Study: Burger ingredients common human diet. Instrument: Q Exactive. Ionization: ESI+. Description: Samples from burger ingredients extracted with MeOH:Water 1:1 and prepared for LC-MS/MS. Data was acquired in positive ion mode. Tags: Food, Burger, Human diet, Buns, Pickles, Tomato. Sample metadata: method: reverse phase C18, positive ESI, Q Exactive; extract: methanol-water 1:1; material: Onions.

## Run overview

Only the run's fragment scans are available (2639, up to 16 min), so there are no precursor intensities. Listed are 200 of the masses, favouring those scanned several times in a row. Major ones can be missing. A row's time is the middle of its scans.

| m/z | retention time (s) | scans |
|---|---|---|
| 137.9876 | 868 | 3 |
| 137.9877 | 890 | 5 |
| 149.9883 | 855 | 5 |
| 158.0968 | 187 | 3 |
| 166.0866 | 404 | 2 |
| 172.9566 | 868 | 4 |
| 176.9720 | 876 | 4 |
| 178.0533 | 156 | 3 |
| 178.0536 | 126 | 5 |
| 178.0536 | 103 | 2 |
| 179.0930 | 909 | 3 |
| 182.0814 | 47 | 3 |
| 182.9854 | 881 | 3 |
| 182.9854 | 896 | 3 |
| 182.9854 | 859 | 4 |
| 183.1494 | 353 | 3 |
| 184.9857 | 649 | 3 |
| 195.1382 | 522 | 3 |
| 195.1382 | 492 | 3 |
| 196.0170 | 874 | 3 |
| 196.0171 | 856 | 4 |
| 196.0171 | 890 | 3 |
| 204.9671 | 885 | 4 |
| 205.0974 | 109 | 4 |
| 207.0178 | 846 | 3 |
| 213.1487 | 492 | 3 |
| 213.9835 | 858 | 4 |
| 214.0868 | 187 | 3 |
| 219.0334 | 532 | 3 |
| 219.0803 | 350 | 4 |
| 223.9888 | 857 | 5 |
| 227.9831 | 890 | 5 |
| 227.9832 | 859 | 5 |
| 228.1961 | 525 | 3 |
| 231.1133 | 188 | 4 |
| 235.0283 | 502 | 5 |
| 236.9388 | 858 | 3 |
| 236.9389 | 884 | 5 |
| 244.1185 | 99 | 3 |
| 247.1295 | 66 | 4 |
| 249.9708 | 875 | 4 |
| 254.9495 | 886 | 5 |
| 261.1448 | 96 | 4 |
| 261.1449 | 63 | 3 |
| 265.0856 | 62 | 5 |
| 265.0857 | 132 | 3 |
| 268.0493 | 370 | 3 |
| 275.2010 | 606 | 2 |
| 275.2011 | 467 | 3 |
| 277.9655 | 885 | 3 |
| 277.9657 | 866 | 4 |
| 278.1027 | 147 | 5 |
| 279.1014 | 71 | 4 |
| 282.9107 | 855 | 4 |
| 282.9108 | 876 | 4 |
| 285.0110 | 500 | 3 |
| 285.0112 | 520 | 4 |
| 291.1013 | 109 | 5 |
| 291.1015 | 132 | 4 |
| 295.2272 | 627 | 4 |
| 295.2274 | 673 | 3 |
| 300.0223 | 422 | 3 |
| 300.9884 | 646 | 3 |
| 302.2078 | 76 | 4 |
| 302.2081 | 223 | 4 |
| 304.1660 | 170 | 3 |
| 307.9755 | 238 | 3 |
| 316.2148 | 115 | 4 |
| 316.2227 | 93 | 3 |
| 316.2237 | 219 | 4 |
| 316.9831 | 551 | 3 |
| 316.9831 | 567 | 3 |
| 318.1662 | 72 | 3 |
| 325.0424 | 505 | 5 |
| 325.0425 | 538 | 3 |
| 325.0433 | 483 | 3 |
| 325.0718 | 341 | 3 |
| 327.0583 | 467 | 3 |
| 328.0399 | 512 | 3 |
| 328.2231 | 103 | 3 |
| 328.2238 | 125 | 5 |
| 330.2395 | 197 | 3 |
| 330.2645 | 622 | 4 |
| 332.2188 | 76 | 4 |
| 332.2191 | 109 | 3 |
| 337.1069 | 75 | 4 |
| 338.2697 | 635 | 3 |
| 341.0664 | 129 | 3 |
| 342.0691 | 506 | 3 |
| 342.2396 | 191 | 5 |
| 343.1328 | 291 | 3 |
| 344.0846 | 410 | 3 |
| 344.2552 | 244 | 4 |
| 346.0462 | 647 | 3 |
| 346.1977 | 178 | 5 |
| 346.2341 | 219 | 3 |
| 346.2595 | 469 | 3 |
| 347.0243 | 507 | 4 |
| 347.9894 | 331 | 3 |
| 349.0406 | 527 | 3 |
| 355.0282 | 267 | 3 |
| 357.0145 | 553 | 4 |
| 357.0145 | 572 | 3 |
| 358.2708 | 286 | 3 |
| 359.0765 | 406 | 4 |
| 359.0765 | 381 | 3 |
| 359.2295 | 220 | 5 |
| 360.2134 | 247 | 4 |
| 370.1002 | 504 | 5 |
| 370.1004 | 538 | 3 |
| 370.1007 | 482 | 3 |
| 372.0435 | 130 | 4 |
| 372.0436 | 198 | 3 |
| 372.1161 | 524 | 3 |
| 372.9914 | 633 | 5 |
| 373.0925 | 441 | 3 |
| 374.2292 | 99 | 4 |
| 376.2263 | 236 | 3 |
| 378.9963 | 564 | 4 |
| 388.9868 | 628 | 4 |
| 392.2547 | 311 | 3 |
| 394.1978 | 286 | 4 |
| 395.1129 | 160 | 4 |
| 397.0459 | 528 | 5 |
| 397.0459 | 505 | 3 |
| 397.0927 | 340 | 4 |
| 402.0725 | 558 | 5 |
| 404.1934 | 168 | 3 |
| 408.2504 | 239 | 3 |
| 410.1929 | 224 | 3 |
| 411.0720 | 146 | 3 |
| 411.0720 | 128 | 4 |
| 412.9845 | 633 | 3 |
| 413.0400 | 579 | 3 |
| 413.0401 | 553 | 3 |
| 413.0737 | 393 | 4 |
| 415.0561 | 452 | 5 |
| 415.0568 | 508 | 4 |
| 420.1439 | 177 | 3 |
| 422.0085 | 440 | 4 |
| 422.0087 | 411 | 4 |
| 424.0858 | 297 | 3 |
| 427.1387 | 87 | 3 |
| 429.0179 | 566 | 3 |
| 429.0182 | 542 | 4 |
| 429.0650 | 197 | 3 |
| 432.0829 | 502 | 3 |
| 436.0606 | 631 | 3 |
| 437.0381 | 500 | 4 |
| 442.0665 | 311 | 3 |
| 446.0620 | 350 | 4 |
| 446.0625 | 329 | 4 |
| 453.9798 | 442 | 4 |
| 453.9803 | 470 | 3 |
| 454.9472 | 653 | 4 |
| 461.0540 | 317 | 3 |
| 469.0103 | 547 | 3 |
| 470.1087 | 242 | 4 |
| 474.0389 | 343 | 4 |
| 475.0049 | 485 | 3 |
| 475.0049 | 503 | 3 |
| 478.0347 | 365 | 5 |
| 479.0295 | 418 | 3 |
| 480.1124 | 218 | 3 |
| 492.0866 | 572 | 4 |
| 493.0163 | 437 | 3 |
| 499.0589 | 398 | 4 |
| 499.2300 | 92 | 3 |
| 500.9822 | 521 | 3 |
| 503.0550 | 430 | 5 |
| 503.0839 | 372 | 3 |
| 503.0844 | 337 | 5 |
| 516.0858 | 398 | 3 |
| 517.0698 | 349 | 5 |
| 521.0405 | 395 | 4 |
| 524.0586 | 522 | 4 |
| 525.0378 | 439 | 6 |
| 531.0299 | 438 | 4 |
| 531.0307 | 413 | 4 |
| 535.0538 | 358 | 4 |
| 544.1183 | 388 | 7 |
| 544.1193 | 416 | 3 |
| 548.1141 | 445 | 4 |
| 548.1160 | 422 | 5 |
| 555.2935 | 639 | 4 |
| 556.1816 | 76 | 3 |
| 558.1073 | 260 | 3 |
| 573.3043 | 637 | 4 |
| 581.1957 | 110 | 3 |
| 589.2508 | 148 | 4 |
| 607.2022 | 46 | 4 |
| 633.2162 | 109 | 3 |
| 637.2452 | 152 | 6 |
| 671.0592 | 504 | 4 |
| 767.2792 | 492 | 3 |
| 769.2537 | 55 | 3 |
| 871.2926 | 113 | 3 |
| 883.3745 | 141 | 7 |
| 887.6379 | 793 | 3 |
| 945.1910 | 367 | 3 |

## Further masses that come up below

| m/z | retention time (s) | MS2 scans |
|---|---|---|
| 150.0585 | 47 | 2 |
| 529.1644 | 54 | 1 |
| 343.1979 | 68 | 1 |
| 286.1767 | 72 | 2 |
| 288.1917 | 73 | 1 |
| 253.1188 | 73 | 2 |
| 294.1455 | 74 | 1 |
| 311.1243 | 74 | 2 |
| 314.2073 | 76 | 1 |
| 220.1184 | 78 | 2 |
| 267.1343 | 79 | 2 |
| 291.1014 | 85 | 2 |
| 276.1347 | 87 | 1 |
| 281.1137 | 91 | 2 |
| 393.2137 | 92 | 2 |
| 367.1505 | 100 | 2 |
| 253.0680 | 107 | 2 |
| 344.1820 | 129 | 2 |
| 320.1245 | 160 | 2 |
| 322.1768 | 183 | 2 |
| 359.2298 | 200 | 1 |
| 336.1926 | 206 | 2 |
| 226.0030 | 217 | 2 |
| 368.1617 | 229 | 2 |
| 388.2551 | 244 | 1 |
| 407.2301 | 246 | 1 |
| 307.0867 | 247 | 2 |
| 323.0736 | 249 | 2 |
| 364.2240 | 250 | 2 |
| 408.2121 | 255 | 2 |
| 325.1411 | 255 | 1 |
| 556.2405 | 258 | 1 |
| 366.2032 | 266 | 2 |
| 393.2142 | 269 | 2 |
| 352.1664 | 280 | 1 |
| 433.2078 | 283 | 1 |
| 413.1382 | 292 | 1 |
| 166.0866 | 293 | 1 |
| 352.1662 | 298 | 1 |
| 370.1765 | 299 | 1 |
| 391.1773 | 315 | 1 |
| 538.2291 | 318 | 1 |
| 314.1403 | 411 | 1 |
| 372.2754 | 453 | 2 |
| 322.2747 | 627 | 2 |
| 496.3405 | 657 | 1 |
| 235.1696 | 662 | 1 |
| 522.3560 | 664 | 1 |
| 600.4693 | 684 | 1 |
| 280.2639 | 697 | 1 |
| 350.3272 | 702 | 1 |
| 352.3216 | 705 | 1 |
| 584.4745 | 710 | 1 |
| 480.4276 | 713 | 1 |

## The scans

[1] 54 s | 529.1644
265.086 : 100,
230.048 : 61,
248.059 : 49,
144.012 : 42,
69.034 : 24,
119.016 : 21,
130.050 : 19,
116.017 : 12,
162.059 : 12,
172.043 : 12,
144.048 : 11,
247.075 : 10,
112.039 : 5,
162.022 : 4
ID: Likely CC(CSCC(N)C(=O)NCC(=O)O)C(=O)O or a close isomer (C9H16N2O5S, [2M+H]+). Another ion of the same compound would help confirm this.
Assigned peaks:
  69.034 C4H5O+
  112.039 C5H6NO2+
  116.017 C4H6NOS+
  119.016 C4H7O2S+
  130.050 C5H8NO3+
  144.012 C5H6NO2S+
  144.048 C6H10NOS+
  162.022 C5H8NO3S+
  162.059 C6H12NO2S+
  172.043 C7H10NO2S+
  230.048 C9H12NO4S+
  248.059 C9H14NO5S+

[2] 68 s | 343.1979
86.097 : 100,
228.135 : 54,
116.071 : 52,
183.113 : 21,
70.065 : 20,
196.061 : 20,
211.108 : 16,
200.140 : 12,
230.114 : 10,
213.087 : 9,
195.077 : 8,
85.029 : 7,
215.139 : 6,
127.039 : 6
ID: [M+H]+ of C15H26N4O5; a weak lead is Leu-Asn-Pro, CC(C)CC(N)C(=O)NC(CC(N)=O)C(=O)N1CCCC1C(=O)O or something close to it.
Assigned peaks:
  70.065 C4H8N+
  85.029 C4H5O2+
  86.097 C5H12N+
  116.071 C5H10NO2+
  127.039 C6H7O3+
  183.113 C9H15N2O2+ (C6H12N2O3 lost)
  195.077 C9H11N2O3+ (C6H16N2O2 lost)
  196.061 C9H10NO4+ (C6H17N3O lost)
  200.140 C9H18N3O2+ (C6H9NO3 lost)
  211.108 C10H15N2O3+ (C5H12N2O2 lost)
  213.087 C9H13N2O4+ (C6H14N2O lost)
  215.139 C10H19N2O3+ (C5H8N2O2 lost)
  228.135 C10H18N3O3+ (C5H9NO2 lost)
  230.114 C9H16N3O4+ (C6H11NO lost)

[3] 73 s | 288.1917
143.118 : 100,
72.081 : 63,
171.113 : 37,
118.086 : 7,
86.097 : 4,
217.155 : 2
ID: Likely Ala-Val-Val, CC(N)C(=O)NC(C(=O)NC(C(=O)O)C(C)C)C(C)C or a close isomer (C13H25N3O4, [M+H]+).
Assigned peaks:
  72.081 C4H10N+
  118.086 C5H12NO2+ (C8H14N2O2 lost)
  143.118 C7H15N2O+ (C6H11NO3 lost)
  171.113 C8H15N2O2+ (C5H11NO2 lost)

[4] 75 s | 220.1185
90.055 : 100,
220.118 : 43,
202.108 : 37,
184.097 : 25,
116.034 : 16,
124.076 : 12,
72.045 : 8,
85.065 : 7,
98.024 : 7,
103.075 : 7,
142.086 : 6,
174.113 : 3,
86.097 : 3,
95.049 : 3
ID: [M+H]+, C9H17NO5, CC(C)(CO)C(O)C(=O)NCCC(=O)O, pantothenic acid [level 2].
Assigned peaks:
  72.045 C3H6NO+ (C6H12O4 lost)
  85.065 C5H9O+ (C4H9NO4 lost)
  86.097 C5H12N+ (C4H6O5 lost)
  90.055 C3H8NO2+ (C6H10O3 lost)
  95.049 C6H7O+
  98.024 C4H4NO2+
  103.075 C5H11O2+ (*C(O)C(C)(C)CO)
  116.034 C4H6NO3+ (*C(=O)NCCC(=O)O)
  124.076 C7H10NO+
  142.086 C7H12NO2+ (C2H6O3 lost)
  174.113 C8H16NO3+ (CH2O2 lost)
  184.097 C9H14NO3+ (2 H2O lost)
  202.108 C9H16NO4+ (H2O lost)
  220.118 precursor

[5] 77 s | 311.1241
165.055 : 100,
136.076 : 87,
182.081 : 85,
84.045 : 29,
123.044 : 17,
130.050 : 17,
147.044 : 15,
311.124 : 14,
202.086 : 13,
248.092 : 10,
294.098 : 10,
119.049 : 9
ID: Putatively Glutamyltyrosine (C14H18N2O6, [M+H]+): C(c1ccc(O)cc1)C(N=C(O)CCC(N)C(=O)O)C(=O)O.
Assigned peaks:
  84.045 C4H6NO+
  119.049 C8H7O+ (C6H12N2O5 lost)
  123.044 C7H7O2+ (C7H12N2O4 lost)
  130.050 C5H8NO3+ (C9H11NO3 lost)
  136.076 C8H10NO+ tyrosine immonium
  147.044 C9H7O2+ (C5H12N2O4 lost)
  165.055 C9H9O3+ (*C(Cc1ccc(O)cc1)C(=O)O)
  182.081 C9H12NO3+ (C5H7NO3 lost)
  202.086 C12H12NO2+ (C2H7NO4 lost)
  248.092 C13H14NO4+ (CH5NO2 lost)
  294.098 C14H16NO6+ (NH3 lost)
  311.124 precursor

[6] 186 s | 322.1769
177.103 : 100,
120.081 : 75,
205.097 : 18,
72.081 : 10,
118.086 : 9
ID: Likely Gly-Phe-Val, CC(C)C(NC(=O)C(Cc1ccccc1)NC(=O)CN)C(=O)O or a close isomer (C16H23N3O4, [M+H]+).
Assigned peaks:
  72.081 C4H10N+
  118.086 C5H12NO2+
  120.081 C8H10N+
  177.103 C10H13N2O+ (C6H11NO3 lost)
  205.097 C11H13N2O2+ (C5H11NO2 lost)

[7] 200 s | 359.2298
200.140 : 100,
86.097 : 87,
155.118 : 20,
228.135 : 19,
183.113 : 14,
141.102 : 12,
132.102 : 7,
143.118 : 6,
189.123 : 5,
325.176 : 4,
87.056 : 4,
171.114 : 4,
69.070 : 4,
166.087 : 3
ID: [M+H]+ of C16H30N4O5; a weak lead is Asn-Leu-Ile, CCC(C)C(NC(=O)C(CC(C)C)NC(=O)C(N)CC(N)=O)C(=O)O or something close to it. Likely class: Polypeptides.
Assigned peaks:
  86.097 C5H12N+
  132.102 C6H14NO2+
  141.102 C7H13N2O+
  143.118 C7H15N2O+
  155.118 C8H15N2O+
  183.113 C9H15N2O2+ (C7H16N2O3 lost)
  189.123 C8H17N2O3+ (C8H14N2O2 lost)
  200.140 C9H18N3O2+ (C7H13NO3 lost)
  228.135 C10H18N3O3+ (C6H13NO2 lost)

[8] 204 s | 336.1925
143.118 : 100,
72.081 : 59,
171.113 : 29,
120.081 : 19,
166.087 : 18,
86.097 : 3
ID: [M+H]+ of C17H25N3O4; a weak lead is Ala-Val-Phe, CC(N)C(=O)NC(C(=O)NC(Cc1ccccc1)C(=O)O)C(C)C or something close to it.
Assigned peaks:
  72.081 C4H10N+
  120.081 C8H10N+
  143.118 C7H15N2O+ (C10H11NO3 lost)
  166.087 C9H12NO2+ (C8H14N2O2 lost)
  171.113 C8H15N2O2+ (C9H11NO2 lost)
Structure candidates for C17H25N3O4 [M+H]+, most likely first:
  Ala-Val-Phe, CC(N)C(=O)NC(C(=O)NC(Cc1ccccc1)C(=O)O)C(C)C 0.25
  Val-Ala-Phe, CC(NC(=O)C(N)C(C)C)C(=O)NC(Cc1ccccc1)C(=O)O 0.07
  not listed 0.68

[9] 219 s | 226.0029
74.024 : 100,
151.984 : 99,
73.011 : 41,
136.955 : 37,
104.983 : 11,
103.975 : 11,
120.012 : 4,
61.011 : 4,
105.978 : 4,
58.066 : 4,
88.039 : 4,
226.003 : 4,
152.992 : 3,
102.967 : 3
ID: Likely 2-amino-3-(prop-2-enyltrisulfanyl)propanoic acid, C=CCSSSCC(N)C(=O)O (C6H11NO2S3, [M+H]+).
Assigned peaks:
  73.011 C3H5S+ (C3H7NO2S2 lost)
  74.024 C2H4NO2+ (C4H8S3 lost)
  104.983 C3H5S2+ (C3H7NO2S lost)
  136.955 C3H5S3+ (C3H7NO2 lost)
  151.984 C3H6NO2S2+ (C3H6S lost)
  226.003 precursor
Structure candidates for C6H11NO2S3 [M+H]+, most likely first:
  2-amino-3-(prop-2-enyltrisulfanyl)propanoic acid, C=CCSSSCC(N)C(=O)O 0.78
  not listed 0.22

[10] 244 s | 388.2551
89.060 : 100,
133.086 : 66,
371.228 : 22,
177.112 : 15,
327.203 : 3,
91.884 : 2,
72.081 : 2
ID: Likely Octaethylene glycol, OCCOCCOCCOCCOCCOCCOCCOCCO (C16H34O9, [M+NH4]+).
Assigned peaks:
  89.060 C4H9O2+ (*CCOCCO)
  133.086 C6H13O3+ (*CCOCCOCCO)
  177.112 C8H17O4+ (*CCOCCOCCOCCO)
  371.228 C16H35O9+ (NH3 lost)
Structure candidates for C16H34O9 [M+NH4]+, most likely first:
  Octaethylene glycol, OCCOCCOCCOCCOCCOCCOCCOCCO 0.90
  not listed 0.10

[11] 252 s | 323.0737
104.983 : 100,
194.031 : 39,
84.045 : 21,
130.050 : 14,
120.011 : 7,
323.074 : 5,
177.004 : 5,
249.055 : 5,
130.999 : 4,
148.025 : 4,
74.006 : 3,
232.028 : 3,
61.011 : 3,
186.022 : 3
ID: Likely gamma-glutamyl-S-allylmercaptocysteine, C=CCSSCC(NC(=O)CCC(N)C(=O)O)C(=O)O (C11H18N2O5S2, [M+H]+). Likely class: Carboxylic acids and derivatives.
Assigned peaks:
  84.045 C4H6NO+
  120.011 C3H6NO2S+
  130.050 C5H8NO3+ (*C(=O)CCC(N)C(=O)O)
  177.004 C6H9O2S2+ (*C(CSSCC=C)C(=O)O)
  194.031 C6H12NO2S2+ (*NC(CSSCC=C)C(=O)O)
  249.055 C8H13N2O5S+ (*SCC(NC(=O)CCC(N)C(=O)O)C(=O)O)
  323.074 precursor
Structure candidates for C11H18N2O5S2 [M+H]+, most likely first:
  gamma-glutamyl-S-allylmercaptocysteine, C=CCSSCC(NC(=O)CCC(N)C(=O)O)C(=O)O 0.76
  not listed 0.24

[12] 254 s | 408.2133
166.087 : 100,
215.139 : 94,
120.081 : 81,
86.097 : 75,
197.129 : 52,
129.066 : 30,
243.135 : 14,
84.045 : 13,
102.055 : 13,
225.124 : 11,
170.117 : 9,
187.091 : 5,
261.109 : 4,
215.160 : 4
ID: [M+H]+ of C20H29N3O6; a weak lead is Glu-Ile-Phe, CCC(C)C(NC(=O)C(N)CCC(=O)O)C(=O)NC(Cc1ccccc1)C(=O)O or something close to it.
Assigned peaks:
  84.045 C4H6NO+
  86.097 C5H12N+
  102.055 C4H8NO2+
  120.081 C8H10N+
  129.066 C5H9N2O2+
  166.087 C9H12NO2+
  170.117 C9H16NO2+
  197.129 C10H17N2O2+
  215.139 C10H19N2O3+ (C10H11NO3 lost)
  225.124 C11H17N2O3+ (C9H13NO3 lost)
  243.135 C11H19N2O4+ (C9H11NO2 lost)
  261.109 C10H17N2O6+ (C10H13N lost)

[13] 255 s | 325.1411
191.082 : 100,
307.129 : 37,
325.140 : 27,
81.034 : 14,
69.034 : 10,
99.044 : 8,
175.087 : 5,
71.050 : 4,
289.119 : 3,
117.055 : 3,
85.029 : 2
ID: Likely Quinoxalinedione + 2Methyl +, Cc1cc2[nH]c(=O)c(=O)n(CC(O)C(O)C(O)CO)c2cc1C (C15H20N2O6, [M+H]+). Likely class: Diazanaphthalenes.
Assigned peaks:
  69.034 C4H5O+
  71.050 C4H7O+
  81.034 C5H5O+
  99.044 C5H7O2+
  175.087 C10H11N2O+ (C5H10O5 lost)
  191.082 C10H11N2O2+ (*n1c(=O)c(=O)[nH]c2cc(C)c(C)cc21)
  307.129 C15H19N2O5+ (H2O lost)
  325.140 precursor
Structure candidates for C15H20N2O6 [M+H]+, most likely first:
  Quinoxalinedione + 2Methyl +, Cc1cc2[nH]c(=O)c(=O)n(CC(O)C(O)C(O)CO)c2cc1C 0.84
  not listed 0.16

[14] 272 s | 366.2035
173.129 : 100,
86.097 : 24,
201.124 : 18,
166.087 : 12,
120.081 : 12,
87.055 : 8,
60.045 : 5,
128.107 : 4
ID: [M+H]+ of C18H27N3O5; a weak lead is Ser-Leu-Phe, CC(C)CC(NC(=O)C(N)CO)C(=O)NC(Cc1ccccc1)C(=O)O or something close to it.
Assigned peaks:
  60.045 C2H6NO+
  86.097 C5H12N+
  87.055 C3H7N2O+
  120.081 C8H10N+
  128.107 C7H14NO+
  166.087 C9H12NO2+
  173.129 C8H17N2O2+ (C10H11NO3 lost)
  201.124 C9H17N2O3+ (C9H11NO2 lost)
Structure candidates for C18H27N3O5 [M+H]+, most likely first:
  Ser-Leu-Phe, CC(C)CC(NC(=O)C(N)CO)C(=O)NC(Cc1ccccc1)C(=O)O 0.26
  Ser-Ile-Phe, CCC(C)C(NC(=O)C(N)CO)C(=O)NC(Cc1ccccc1)C(=O)O 0.07
  not listed 0.67

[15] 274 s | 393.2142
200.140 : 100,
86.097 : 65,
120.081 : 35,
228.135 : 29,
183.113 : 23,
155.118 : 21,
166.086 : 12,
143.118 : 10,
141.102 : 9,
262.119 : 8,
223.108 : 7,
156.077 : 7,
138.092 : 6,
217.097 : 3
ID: [M+H]+ of C19H28N4O5; a weak lead is Asn-Ile-Phe, CCC(C)C(NC(=O)C(N)CC(N)=O)C(=O)NC(Cc1ccccc1)C(=O)O or something close to it.
Assigned peaks:
  86.097 C5H12N+
  120.081 C8H10N+
  138.092 C8H12NO+
  141.102 C7H13N2O+
  143.118 C7H15N2O+
  155.118 C8H15N2O+
  156.077 C6H10N3O2+
  166.086 C9H12NO2+
  183.113 C9H15N2O2+
  200.140 C9H18N3O2+ (C10H11NO3 lost)
  223.108 C11H15N2O3+ (C8H14N2O2 lost)
  228.135 C10H18N3O3+ (C9H11NO2 lost)
  262.119 C13H16N3O3+ (C6H13NO2 lost)
Structure candidates for C19H28N4O5 [M+H]+, most likely first:
  Asn-Ile-Phe, CCC(C)C(NC(=O)C(N)CC(N)=O)C(=O)NC(Cc1ccccc1)C(=O)O 0.10
  Asn-Leu-Phe, CC(C)CC(NC(=O)C(N)CC(N)=O)C(=O)NC(Cc1ccccc1)C(=O)O 0.08
  not listed 0.82

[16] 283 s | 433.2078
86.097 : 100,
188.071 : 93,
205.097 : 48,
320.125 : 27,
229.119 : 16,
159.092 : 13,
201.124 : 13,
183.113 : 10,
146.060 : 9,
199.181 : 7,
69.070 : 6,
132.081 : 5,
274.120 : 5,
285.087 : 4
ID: [M+H]+ of C21H28N4O6; a weak lead is CCC(C)C(N)C(=O)NC(CC(=O)O)C(=O)NC(Cc1c[nH]c2ccccc12)C(=O)O or something close to it.
Assigned peaks:
  69.070 C5H9+
  86.097 C5H12N+
  132.081 C9H10N+
  146.060 C9H8NO+
  159.092 C10H11N2+
  183.113 C9H15N2O2+
  188.071 C11H10NO2+
  199.181 C11H23N2O+
  201.124 C9H17N2O3+
  205.097 C11H13N2O2+
  229.119 C10H17N2O4+
  274.120 C14H16N3O3+ (C7H13NO3 lost)
  285.087 C15H13N2O4+ (C6H16N2O2 lost)
  320.125 C15H18N3O5+ (C6H11NO lost)
Structure candidates for C21H28N4O6 [M+H]+, most likely first:
  CCC(C)C(N)C(=O)NC(CC(=O)O)C(=O)NC(Cc1c[nH]c2ccccc12)C(=O)O 0.37
  not listed 0.63

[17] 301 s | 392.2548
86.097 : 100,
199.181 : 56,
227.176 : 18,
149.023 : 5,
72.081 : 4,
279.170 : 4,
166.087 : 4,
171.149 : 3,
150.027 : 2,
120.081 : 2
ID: [M+H]+ of C21H33N3O4; a weak lead is Leu-Leu-Phe, CC(C)CC(N)C(=O)NC(CC(C)C)C(=O)NC(Cc1ccccc1)C(=O)O or something close to it.
Assigned peaks:
  72.081 C4H10N+
  86.097 C5H12N+
  149.023 C8H5O3+
  199.181 C11H23N2O+ (C10H11NO3 lost)
  227.176 C12H23N2O2+ (C9H11NO2 lost)
Structure candidates for C21H33N3O4 [M+H]+, most likely first:
  Leu-Leu-Phe, CC(C)CC(N)C(=O)NC(CC(C)C)C(=O)NC(Cc1ccccc1)C(=O)O 0.21
  Ile-Leu-Phe, CCC(C)C(N)C(=O)NC(CC(C)C)C(=O)NC(Cc1ccccc1)C(=O)O 0.05
  Leu-Ile-Phe, CCC(C)C(NC(=O)C(N)CC(C)C)C(=O)NC(Cc1ccccc1)C(=O)O 0.05
  Ile-Ile-Phe, CCC(C)C(N)C(=O)NC(C(=O)NC(Cc1ccccc1)C(=O)O)C(C)CC 0.04
  not listed 0.65

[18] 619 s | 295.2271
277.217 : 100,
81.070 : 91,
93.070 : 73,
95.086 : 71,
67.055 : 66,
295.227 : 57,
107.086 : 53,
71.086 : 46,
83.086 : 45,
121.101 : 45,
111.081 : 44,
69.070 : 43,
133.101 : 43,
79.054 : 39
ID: [M+H]+ of FA 18:3;O, C18H30O3; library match, given at the level the spectrum supports.
Assigned peaks:
  67.055 C5H7+
  69.070 C5H9+
  71.086 C5H11+
  79.054 C6H7+
  81.070 C6H9+
  83.086 C6H11+
  93.070 C7H9+
  95.086 C7H11+
  107.086 C8H11+ (C10H20O3 lost)
  121.101 C9H13+ (C9H18O3 lost)
  133.101 C10H13+ (C8H18O3 lost)
  277.217 C18H29O2+ (H2O lost)
  295.227 precursor

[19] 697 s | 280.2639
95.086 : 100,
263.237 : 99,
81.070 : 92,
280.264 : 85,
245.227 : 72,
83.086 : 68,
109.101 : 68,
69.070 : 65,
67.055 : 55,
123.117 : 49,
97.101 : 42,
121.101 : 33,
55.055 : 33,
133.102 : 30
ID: A weak lead: FA 18:2 amide, C18H33NO, [M+H]+.
Assigned peaks:
  55.055 C4H7+
  67.055 C5H7+
  69.070 C5H9+
  81.070 C6H9+ (C12H25NO lost)
  83.086 C6H11+ (C12H23NO lost)
  95.086 C7H11+ (C11H23NO lost)
  97.101 C7H13+ (C11H21NO lost)
  109.101 C8H13+ (C10H21NO lost)
  121.101 C9H13+ (C9H21NO lost)
  123.117 C9H15+ (C9H19NO lost)
  133.102 C10H13+
  245.227 C18H29+ (H2O + NH3 lost)
  263.237 C18H31O+ (NH3 lost)
  280.264 precursor

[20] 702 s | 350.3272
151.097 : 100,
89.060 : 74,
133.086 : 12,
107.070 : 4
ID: [M+NH4]+ of C19H40O4; a weak lead is 2-[2-(2-tridecoxyethoxy)ethoxy]ethanol, CCCCCCCCCCCCCOCCOCCOCCO or something close to it.
Assigned peaks:
  151.097 C6H15O4+ (C13H29N lost)

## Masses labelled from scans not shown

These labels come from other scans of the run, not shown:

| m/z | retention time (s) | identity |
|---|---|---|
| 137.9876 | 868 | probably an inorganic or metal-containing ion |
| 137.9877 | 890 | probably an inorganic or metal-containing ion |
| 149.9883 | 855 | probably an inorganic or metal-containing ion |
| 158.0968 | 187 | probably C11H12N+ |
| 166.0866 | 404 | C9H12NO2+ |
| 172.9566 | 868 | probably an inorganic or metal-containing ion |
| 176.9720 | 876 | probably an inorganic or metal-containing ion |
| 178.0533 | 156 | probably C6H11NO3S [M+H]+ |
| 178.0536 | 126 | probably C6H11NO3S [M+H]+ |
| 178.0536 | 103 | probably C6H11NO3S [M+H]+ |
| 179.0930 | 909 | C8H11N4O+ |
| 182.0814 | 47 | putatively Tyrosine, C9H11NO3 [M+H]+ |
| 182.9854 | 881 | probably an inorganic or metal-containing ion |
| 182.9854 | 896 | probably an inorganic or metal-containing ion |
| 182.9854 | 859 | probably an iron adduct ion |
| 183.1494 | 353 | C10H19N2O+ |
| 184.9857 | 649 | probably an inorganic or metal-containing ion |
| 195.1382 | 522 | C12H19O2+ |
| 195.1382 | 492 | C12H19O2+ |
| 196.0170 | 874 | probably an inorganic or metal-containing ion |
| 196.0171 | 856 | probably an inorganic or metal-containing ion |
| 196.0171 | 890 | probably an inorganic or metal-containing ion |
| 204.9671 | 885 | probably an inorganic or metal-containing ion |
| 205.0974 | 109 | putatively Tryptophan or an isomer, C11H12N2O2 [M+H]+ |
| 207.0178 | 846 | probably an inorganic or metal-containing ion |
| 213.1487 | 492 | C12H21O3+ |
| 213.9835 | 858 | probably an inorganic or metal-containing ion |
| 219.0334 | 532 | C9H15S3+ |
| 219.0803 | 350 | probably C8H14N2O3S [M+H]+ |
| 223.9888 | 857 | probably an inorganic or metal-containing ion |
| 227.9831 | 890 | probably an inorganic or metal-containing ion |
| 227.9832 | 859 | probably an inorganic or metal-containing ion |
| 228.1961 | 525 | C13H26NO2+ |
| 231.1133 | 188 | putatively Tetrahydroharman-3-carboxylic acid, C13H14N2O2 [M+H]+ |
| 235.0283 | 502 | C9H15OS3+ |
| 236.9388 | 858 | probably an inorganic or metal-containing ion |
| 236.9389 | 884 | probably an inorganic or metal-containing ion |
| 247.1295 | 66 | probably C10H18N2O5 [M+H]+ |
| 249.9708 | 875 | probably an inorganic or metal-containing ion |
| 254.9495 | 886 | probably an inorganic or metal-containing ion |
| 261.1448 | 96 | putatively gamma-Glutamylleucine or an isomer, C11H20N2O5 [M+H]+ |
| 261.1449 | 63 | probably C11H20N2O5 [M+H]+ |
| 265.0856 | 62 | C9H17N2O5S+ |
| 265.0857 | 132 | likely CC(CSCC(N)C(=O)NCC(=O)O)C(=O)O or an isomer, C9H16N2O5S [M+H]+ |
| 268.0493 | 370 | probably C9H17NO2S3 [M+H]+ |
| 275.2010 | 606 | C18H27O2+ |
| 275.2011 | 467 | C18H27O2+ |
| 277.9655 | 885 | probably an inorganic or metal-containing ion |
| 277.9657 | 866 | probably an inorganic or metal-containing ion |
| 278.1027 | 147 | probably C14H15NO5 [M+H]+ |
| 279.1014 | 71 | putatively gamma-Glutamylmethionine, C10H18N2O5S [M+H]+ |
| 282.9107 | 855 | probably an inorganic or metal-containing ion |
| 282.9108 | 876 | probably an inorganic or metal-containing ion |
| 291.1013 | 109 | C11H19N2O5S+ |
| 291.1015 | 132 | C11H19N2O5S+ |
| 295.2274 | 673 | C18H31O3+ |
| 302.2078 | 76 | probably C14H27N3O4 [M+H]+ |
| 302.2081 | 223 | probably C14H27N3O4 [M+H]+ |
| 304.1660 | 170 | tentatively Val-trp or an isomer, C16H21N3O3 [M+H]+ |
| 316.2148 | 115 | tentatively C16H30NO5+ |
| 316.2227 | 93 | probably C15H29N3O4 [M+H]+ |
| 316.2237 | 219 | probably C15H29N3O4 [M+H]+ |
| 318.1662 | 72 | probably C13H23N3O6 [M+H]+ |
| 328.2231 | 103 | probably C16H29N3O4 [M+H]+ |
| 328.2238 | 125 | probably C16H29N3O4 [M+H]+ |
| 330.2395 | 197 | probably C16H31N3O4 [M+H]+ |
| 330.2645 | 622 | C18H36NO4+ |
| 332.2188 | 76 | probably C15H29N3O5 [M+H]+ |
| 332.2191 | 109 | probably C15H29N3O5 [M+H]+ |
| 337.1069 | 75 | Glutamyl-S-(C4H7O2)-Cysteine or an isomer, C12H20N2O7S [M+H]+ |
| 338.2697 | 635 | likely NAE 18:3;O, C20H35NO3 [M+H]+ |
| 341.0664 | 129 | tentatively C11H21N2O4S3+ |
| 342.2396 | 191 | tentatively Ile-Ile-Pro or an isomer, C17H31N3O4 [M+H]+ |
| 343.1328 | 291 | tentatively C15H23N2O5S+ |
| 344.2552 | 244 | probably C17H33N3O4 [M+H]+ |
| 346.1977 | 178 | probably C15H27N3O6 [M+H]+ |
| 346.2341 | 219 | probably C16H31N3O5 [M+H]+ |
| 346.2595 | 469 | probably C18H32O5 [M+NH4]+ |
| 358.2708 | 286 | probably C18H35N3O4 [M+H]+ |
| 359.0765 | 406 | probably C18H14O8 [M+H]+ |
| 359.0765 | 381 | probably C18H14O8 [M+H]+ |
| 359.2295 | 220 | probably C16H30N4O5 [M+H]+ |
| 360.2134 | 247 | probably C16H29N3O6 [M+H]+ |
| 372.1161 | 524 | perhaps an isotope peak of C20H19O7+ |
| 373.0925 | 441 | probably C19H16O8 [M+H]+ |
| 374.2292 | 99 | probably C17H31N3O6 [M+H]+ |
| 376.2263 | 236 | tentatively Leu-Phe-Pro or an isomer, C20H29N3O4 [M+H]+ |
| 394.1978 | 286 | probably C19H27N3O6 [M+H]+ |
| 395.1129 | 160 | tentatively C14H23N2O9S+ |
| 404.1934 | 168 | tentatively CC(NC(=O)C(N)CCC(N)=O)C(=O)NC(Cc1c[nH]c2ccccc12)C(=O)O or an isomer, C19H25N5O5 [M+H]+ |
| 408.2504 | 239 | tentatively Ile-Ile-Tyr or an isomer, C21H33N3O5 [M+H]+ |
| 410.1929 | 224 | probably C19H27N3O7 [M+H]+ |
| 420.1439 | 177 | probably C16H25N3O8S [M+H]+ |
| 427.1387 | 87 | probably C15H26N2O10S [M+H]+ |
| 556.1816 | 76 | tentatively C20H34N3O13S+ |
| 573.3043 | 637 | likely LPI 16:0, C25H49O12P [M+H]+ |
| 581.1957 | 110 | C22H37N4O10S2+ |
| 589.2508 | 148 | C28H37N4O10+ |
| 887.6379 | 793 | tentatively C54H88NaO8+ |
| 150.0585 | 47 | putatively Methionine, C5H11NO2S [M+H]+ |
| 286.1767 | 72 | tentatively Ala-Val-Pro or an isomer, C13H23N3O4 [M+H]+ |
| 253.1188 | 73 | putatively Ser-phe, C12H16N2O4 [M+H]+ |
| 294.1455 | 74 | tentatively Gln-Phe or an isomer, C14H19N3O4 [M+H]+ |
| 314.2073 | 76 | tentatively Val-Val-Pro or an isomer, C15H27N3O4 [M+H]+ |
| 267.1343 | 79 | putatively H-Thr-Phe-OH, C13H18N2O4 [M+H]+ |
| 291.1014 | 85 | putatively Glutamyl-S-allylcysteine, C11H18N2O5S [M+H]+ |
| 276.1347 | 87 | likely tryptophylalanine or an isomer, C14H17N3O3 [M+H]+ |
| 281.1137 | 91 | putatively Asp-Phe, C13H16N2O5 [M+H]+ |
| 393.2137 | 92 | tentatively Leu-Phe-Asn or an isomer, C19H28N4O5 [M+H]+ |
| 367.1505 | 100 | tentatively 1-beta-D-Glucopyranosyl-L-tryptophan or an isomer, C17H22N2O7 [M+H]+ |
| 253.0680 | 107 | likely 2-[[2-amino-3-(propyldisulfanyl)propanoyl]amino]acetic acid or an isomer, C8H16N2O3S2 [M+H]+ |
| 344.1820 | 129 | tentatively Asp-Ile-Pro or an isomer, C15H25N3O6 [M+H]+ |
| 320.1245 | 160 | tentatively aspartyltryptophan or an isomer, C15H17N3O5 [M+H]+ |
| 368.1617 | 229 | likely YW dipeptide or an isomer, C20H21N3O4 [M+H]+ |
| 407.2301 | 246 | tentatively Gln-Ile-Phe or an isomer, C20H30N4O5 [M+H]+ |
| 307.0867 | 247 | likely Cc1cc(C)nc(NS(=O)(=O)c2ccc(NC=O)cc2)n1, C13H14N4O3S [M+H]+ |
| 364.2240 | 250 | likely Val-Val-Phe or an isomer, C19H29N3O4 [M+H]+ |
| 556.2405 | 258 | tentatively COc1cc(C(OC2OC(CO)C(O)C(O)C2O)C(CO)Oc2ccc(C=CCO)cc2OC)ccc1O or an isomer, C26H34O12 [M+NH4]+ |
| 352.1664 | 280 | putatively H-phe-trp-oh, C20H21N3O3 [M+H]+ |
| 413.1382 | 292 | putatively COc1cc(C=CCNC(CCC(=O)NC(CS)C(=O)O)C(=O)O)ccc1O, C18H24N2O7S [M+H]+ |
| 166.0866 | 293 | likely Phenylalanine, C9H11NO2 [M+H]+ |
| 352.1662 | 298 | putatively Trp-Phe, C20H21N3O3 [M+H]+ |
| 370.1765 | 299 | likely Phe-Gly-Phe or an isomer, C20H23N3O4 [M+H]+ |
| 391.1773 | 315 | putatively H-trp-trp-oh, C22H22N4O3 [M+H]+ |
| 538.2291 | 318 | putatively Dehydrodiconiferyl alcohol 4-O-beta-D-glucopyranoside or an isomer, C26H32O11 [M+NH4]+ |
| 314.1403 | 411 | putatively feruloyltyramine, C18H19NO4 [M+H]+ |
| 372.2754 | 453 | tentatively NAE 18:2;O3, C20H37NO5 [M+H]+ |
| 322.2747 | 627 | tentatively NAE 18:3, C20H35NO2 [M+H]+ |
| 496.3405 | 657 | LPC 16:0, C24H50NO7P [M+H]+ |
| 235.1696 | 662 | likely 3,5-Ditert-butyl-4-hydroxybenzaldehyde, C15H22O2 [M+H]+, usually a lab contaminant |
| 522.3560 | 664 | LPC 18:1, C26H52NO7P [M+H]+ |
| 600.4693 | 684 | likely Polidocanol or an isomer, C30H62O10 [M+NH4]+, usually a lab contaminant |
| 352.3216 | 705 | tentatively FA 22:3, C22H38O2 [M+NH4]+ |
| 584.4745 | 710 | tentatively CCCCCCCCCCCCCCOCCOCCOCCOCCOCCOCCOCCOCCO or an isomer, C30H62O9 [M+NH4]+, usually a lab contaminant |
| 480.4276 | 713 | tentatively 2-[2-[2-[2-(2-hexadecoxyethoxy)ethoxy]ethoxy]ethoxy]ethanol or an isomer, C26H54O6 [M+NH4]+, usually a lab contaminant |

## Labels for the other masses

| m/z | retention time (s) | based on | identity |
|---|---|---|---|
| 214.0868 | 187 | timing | probably [M+H-NH3]+ of the molecule that gives 231.1133 (putatively Tetrahydroharman-3-carboxylic acid) |
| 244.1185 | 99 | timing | probably [M+H-NH3]+ of the molecule that gives 261.1448 (putatively gamma-Glutamylleucine or an isomer) |
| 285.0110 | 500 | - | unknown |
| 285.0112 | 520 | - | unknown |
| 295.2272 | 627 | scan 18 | putatively FA 18:3;O, C18H30O3 [M+H]+ |
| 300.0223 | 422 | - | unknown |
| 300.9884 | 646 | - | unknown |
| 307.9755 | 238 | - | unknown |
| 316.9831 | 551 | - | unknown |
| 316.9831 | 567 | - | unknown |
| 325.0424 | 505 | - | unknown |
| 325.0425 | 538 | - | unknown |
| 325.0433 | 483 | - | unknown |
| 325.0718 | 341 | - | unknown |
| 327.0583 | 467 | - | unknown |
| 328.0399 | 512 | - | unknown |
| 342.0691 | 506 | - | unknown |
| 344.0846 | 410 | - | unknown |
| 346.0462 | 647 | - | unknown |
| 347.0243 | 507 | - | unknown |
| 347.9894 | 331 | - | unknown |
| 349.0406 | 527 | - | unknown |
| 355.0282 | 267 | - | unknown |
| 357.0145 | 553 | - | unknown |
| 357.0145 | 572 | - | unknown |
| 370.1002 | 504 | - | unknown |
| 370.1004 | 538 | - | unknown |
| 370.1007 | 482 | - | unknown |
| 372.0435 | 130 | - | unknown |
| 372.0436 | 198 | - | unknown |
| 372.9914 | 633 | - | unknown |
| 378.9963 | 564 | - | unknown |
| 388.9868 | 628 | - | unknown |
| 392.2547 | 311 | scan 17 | tentatively Leu-Leu-Phe or an isomer, C21H33N3O4 [M+H]+ |
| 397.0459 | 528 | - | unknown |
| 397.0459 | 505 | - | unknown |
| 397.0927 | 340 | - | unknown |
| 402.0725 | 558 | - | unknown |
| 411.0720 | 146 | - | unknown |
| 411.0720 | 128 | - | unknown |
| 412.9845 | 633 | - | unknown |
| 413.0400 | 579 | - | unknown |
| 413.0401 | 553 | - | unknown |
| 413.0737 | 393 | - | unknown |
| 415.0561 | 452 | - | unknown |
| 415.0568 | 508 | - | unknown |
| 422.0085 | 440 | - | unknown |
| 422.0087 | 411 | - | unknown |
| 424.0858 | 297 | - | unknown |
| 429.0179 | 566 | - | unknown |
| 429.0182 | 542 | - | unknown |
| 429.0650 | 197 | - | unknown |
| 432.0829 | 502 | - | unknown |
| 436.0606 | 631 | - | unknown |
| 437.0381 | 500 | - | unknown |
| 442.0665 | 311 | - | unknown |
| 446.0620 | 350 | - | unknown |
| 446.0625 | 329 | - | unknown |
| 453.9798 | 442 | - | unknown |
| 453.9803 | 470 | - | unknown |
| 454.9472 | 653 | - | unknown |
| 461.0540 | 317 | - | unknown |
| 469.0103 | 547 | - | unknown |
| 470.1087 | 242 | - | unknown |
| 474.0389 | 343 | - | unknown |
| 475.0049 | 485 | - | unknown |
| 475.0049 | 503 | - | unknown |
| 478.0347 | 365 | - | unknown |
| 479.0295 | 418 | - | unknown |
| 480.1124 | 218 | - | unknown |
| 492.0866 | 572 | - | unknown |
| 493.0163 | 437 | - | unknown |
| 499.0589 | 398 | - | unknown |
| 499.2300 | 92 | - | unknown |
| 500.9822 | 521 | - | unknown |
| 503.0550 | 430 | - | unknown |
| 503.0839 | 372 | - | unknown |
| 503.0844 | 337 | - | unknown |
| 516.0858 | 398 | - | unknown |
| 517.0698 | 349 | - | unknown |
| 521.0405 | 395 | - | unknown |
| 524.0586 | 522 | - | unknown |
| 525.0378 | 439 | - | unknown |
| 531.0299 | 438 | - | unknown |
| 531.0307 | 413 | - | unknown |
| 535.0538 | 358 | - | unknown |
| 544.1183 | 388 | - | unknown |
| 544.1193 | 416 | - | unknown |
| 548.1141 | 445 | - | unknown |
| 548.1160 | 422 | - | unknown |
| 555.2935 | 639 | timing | probably [M+H-H2O]+ of the molecule that gives 573.3043 (likely LPI 16:0) |
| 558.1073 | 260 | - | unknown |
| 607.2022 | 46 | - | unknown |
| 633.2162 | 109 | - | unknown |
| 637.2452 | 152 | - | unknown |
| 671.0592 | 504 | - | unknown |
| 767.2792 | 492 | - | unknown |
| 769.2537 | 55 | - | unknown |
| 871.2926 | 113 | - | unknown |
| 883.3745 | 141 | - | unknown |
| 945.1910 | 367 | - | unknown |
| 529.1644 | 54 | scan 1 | likely CC(CSCC(N)C(=O)NCC(=O)O)C(=O)O or an isomer, C9H16N2O5S [2M+H]+ |
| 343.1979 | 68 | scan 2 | tentatively Leu-Asn-Pro or an isomer, C15H26N4O5 [M+H]+ |
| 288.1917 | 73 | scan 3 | likely Ala-Val-Val or an isomer, C13H25N3O4 [M+H]+ |
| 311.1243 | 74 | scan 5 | putatively Glutamyltyrosine, C14H18N2O6 [M+H]+ |
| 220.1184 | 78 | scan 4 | putatively pantothenic acid, C9H17NO5 [M+H]+ |
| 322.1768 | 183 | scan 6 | likely Gly-Phe-Val or an isomer, C16H23N3O4 [M+H]+ |
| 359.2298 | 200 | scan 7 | tentatively Asn-Leu-Ile or an isomer, C16H30N4O5 [M+H]+ |
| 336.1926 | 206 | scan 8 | tentatively Ala-Val-Phe or an isomer, C17H25N3O4 [M+H]+ |
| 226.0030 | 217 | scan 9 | likely 2-amino-3-(prop-2-enyltrisulfanyl)propanoic acid, C6H11NO2S3 [M+H]+ |
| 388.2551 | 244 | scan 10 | likely Octaethylene glycol, C16H34O9 [M+NH4]+, usually a lab contaminant |
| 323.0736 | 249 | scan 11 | likely gamma-glutamyl-S-allylmercaptocysteine, C11H18N2O5S2 [M+H]+ |
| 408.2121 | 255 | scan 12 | tentatively Glu-Ile-Phe or an isomer, C20H29N3O6 [M+H]+ |
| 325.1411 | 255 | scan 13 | likely Quinoxalinedione + 2Methyl +, C15H20N2O6 [M+H]+ |
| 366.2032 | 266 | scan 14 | tentatively Ser-Leu-Phe or an isomer, C18H27N3O5 [M+H]+ |
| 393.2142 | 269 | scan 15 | tentatively Asn-Ile-Phe or an isomer, C19H28N4O5 [M+H]+ |
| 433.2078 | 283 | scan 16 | tentatively CCC(C)C(N)C(=O)NC(CC(=O)O)C(=O)NC(Cc1c[nH]c2ccccc12)C(=O)O or an isomer, C21H28N4O6 [M+H]+ |
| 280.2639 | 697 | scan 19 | tentatively FA 18:2 amide, C18H33NO [M+H]+ |
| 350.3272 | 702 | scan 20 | tentatively 2-[2-(2-tridecoxyethoxy)ethoxy]ethanol or an isomer, C19H40O4 [M+NH4]+, usually a lab contaminant |

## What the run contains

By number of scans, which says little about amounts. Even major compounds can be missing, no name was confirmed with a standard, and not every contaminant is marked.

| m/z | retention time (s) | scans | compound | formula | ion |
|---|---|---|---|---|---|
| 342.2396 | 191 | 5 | tentatively Ile-Ile-Pro or an isomer | C17H31N3O4 | [M+H]+ |
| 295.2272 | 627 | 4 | putatively FA 18:3;O | C18H30O3 | [M+H]+ |
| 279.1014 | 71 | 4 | putatively gamma-Glutamylmethionine | C10H18N2O5S | [M+H]+ |
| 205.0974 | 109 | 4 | putatively Tryptophan or an isomer | C11H12N2O2 | [M+H]+ |
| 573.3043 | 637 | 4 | likely LPI 16:0 | C25H49O12P | [M+H]+ |
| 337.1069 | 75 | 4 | Glutamyl-S-(C4H7O2)-Cysteine or an isomer | C12H20N2O7S | [M+H]+ |
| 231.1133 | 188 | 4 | putatively Tetrahydroharman-3-carboxylic acid | C13H14N2O2 | [M+H]+ |
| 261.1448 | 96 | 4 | putatively gamma-Glutamylleucine or an isomer | C11H20N2O5 | [M+H]+ |
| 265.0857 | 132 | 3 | likely CC(CSCC(N)C(=O)NCC(=O)O)C(=O)O or an isomer | C9H16N2O5S | [M+H]+ |
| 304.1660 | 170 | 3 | tentatively Val-trp or an isomer | C16H21N3O3 | [M+H]+ |
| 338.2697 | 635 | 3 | likely NAE 18:3;O | C20H35NO3 | [M+H]+ |
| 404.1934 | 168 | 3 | tentatively CC(NC(=O)C(N)CCC(N)=O)C(=O)NC(Cc1c[nH]c2ccccc12)C(=O)O or an isomer | C19H25N5O5 | [M+H]+ |
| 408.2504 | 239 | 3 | tentatively Ile-Ile-Tyr or an isomer | C21H33N3O5 | [M+H]+ |
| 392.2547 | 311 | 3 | tentatively Leu-Leu-Phe or an isomer | C21H33N3O4 | [M+H]+ |
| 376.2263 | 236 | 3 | tentatively Leu-Phe-Pro or an isomer | C20H29N3O4 | [M+H]+ |
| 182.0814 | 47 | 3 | putatively Tyrosine | C9H11NO3 | [M+H]+ |
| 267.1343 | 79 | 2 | putatively H-Thr-Phe-OH | C13H18N2O4 | [M+H]+ |
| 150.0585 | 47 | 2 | putatively Methionine | C5H11NO2S | [M+H]+ |
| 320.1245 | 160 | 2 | tentatively aspartyltryptophan or an isomer | C15H17N3O5 | [M+H]+ |
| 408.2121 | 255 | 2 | tentatively Glu-Ile-Phe or an isomer | C20H29N3O6 | [M+H]+ |
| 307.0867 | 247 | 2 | likely Cc1cc(C)nc(NS(=O)(=O)c2ccc(NC=O)cc2)n1 | C13H14N4O3S | [M+H]+ |
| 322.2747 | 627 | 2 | tentatively NAE 18:3 | C20H35NO2 | [M+H]+ |
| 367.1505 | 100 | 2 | tentatively 1-beta-D-Glucopyranosyl-L-tryptophan or an isomer | C17H22N2O7 | [M+H]+ |
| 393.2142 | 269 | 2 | tentatively Asn-Ile-Phe or an isomer | C19H28N4O5 | [M+H]+ |
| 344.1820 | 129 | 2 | tentatively Asp-Ile-Pro or an isomer | C15H25N3O6 | [M+H]+ |
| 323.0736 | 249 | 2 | likely gamma-glutamyl-S-allylmercaptocysteine | C11H18N2O5S2 | [M+H]+ |
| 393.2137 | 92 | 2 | tentatively Leu-Phe-Asn or an isomer | C19H28N4O5 | [M+H]+ |
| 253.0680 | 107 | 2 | likely 2-[[2-amino-3-(propyldisulfanyl)propanoyl]amino]acetic acid or an isomer | C8H16N2O3S2 | [M+H]+ |
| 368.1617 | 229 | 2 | likely YW dipeptide or an isomer | C20H21N3O4 | [M+H]+ |
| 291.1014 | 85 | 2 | putatively Glutamyl-S-allylcysteine | C11H18N2O5S | [M+H]+ |
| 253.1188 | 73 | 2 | putatively Ser-phe | C12H16N2O4 | [M+H]+ |
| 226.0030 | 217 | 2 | likely 2-amino-3-(prop-2-enyltrisulfanyl)propanoic acid | C6H11NO2S3 | [M+H]+ |
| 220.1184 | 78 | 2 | putatively pantothenic acid | C9H17NO5 | [M+H]+ |
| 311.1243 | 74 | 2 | putatively Glutamyltyrosine | C14H18N2O6 | [M+H]+ |
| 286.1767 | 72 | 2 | tentatively Ala-Val-Pro or an isomer | C13H23N3O4 | [M+H]+ |
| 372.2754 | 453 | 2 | tentatively NAE 18:2;O3 | C20H37NO5 | [M+H]+ |
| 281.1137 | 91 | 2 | putatively Asp-Phe | C13H16N2O5 | [M+H]+ |
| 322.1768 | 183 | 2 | likely Gly-Phe-Val or an isomer | C16H23N3O4 | [M+H]+ |
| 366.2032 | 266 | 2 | tentatively Ser-Leu-Phe or an isomer | C18H27N3O5 | [M+H]+ |
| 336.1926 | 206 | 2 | tentatively Ala-Val-Phe or an isomer | C17H25N3O4 | [M+H]+ |
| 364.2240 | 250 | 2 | likely Val-Val-Phe or an isomer | C19H29N3O4 | [M+H]+ |
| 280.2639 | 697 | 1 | tentatively FA 18:2 amide | C18H33NO | [M+H]+ |
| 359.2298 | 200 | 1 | tentatively Asn-Leu-Ile or an isomer | C16H30N4O5 | [M+H]+ |
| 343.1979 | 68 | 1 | tentatively Leu-Asn-Pro or an isomer | C15H26N4O5 | [M+H]+ |
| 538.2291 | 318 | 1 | putatively Dehydrodiconiferyl alcohol 4-O-beta-D-glucopyranoside or an isomer | C26H32O11 | [M+NH4]+ |
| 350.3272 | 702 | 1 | tentatively 2-[2-(2-tridecoxyethoxy)ethoxy]ethanol or an isomer, usually a lab contaminant | C19H40O4 | [M+NH4]+ |
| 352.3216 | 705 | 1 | tentatively FA 22:3 | C22H38O2 | [M+NH4]+ |
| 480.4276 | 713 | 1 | tentatively 2-[2-[2-[2-(2-hexadecoxyethoxy)ethoxy]ethoxy]ethoxy]ethanol or an isomer, usually a lab contaminant | C26H54O6 | [M+NH4]+ |
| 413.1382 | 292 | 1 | putatively COc1cc(C=CCNC(CCC(=O)NC(CS)C(=O)O)C(=O)O)ccc1O | C18H24N2O7S | [M+H]+ |
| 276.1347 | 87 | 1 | likely tryptophylalanine or an isomer | C14H17N3O3 | [M+H]+ |
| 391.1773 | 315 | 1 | putatively H-trp-trp-oh | C22H22N4O3 | [M+H]+ |
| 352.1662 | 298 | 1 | putatively Trp-Phe | C20H21N3O3 | [M+H]+ |
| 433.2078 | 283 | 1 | tentatively CCC(C)C(N)C(=O)NC(CC(=O)O)C(=O)NC(Cc1c[nH]c2ccccc12)C(=O)O or an isomer | C21H28N4O6 | [M+H]+ |
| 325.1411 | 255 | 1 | likely Quinoxalinedione + 2Methyl + | C15H20N2O6 | [M+H]+ |
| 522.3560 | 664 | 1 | LPC 18:1 | C26H52NO7P | [M+H]+ |
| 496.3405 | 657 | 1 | LPC 16:0 | C24H50NO7P | [M+H]+ |
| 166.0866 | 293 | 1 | likely Phenylalanine | C9H11NO2 | [M+H]+ |
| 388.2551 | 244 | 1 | likely Octaethylene glycol, usually a lab contaminant | C16H34O9 | [M+NH4]+ |
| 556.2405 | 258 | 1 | tentatively COc1cc(C(OC2OC(CO)C(O)C(O)C2O)C(CO)Oc2ccc(C=CCO)cc2OC)ccc1O or an isomer | C26H34O12 | [M+NH4]+ |
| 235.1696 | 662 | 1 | likely 3,5-Ditert-butyl-4-hydroxybenzaldehyde, usually a lab contaminant | C15H22O2 | [M+H]+ |
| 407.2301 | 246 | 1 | tentatively Gln-Ile-Phe or an isomer | C20H30N4O5 | [M+H]+ |
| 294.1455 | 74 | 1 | tentatively Gln-Phe or an isomer | C14H19N3O4 | [M+H]+ |
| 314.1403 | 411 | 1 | putatively feruloyltyramine | C18H19NO4 | [M+H]+ |
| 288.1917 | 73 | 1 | likely Ala-Val-Val or an isomer | C13H25N3O4 | [M+H]+ |
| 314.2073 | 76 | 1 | tentatively Val-Val-Pro or an isomer | C15H27N3O4 | [M+H]+ |
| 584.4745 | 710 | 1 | tentatively CCCCCCCCCCCCCCOCCOCCOCCOCCOCCOCCOCCOCCO or an isomer, usually a lab contaminant | C30H62O9 | [M+NH4]+ |
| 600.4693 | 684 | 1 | likely Polidocanol or an isomer, usually a lab contaminant | C30H62O10 | [M+NH4]+ |
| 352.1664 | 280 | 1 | putatively H-phe-trp-oh | C20H21N3O3 | [M+H]+ |
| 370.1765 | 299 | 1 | likely Phe-Gly-Phe or an isomer | C20H23N3O4 | [M+H]+ |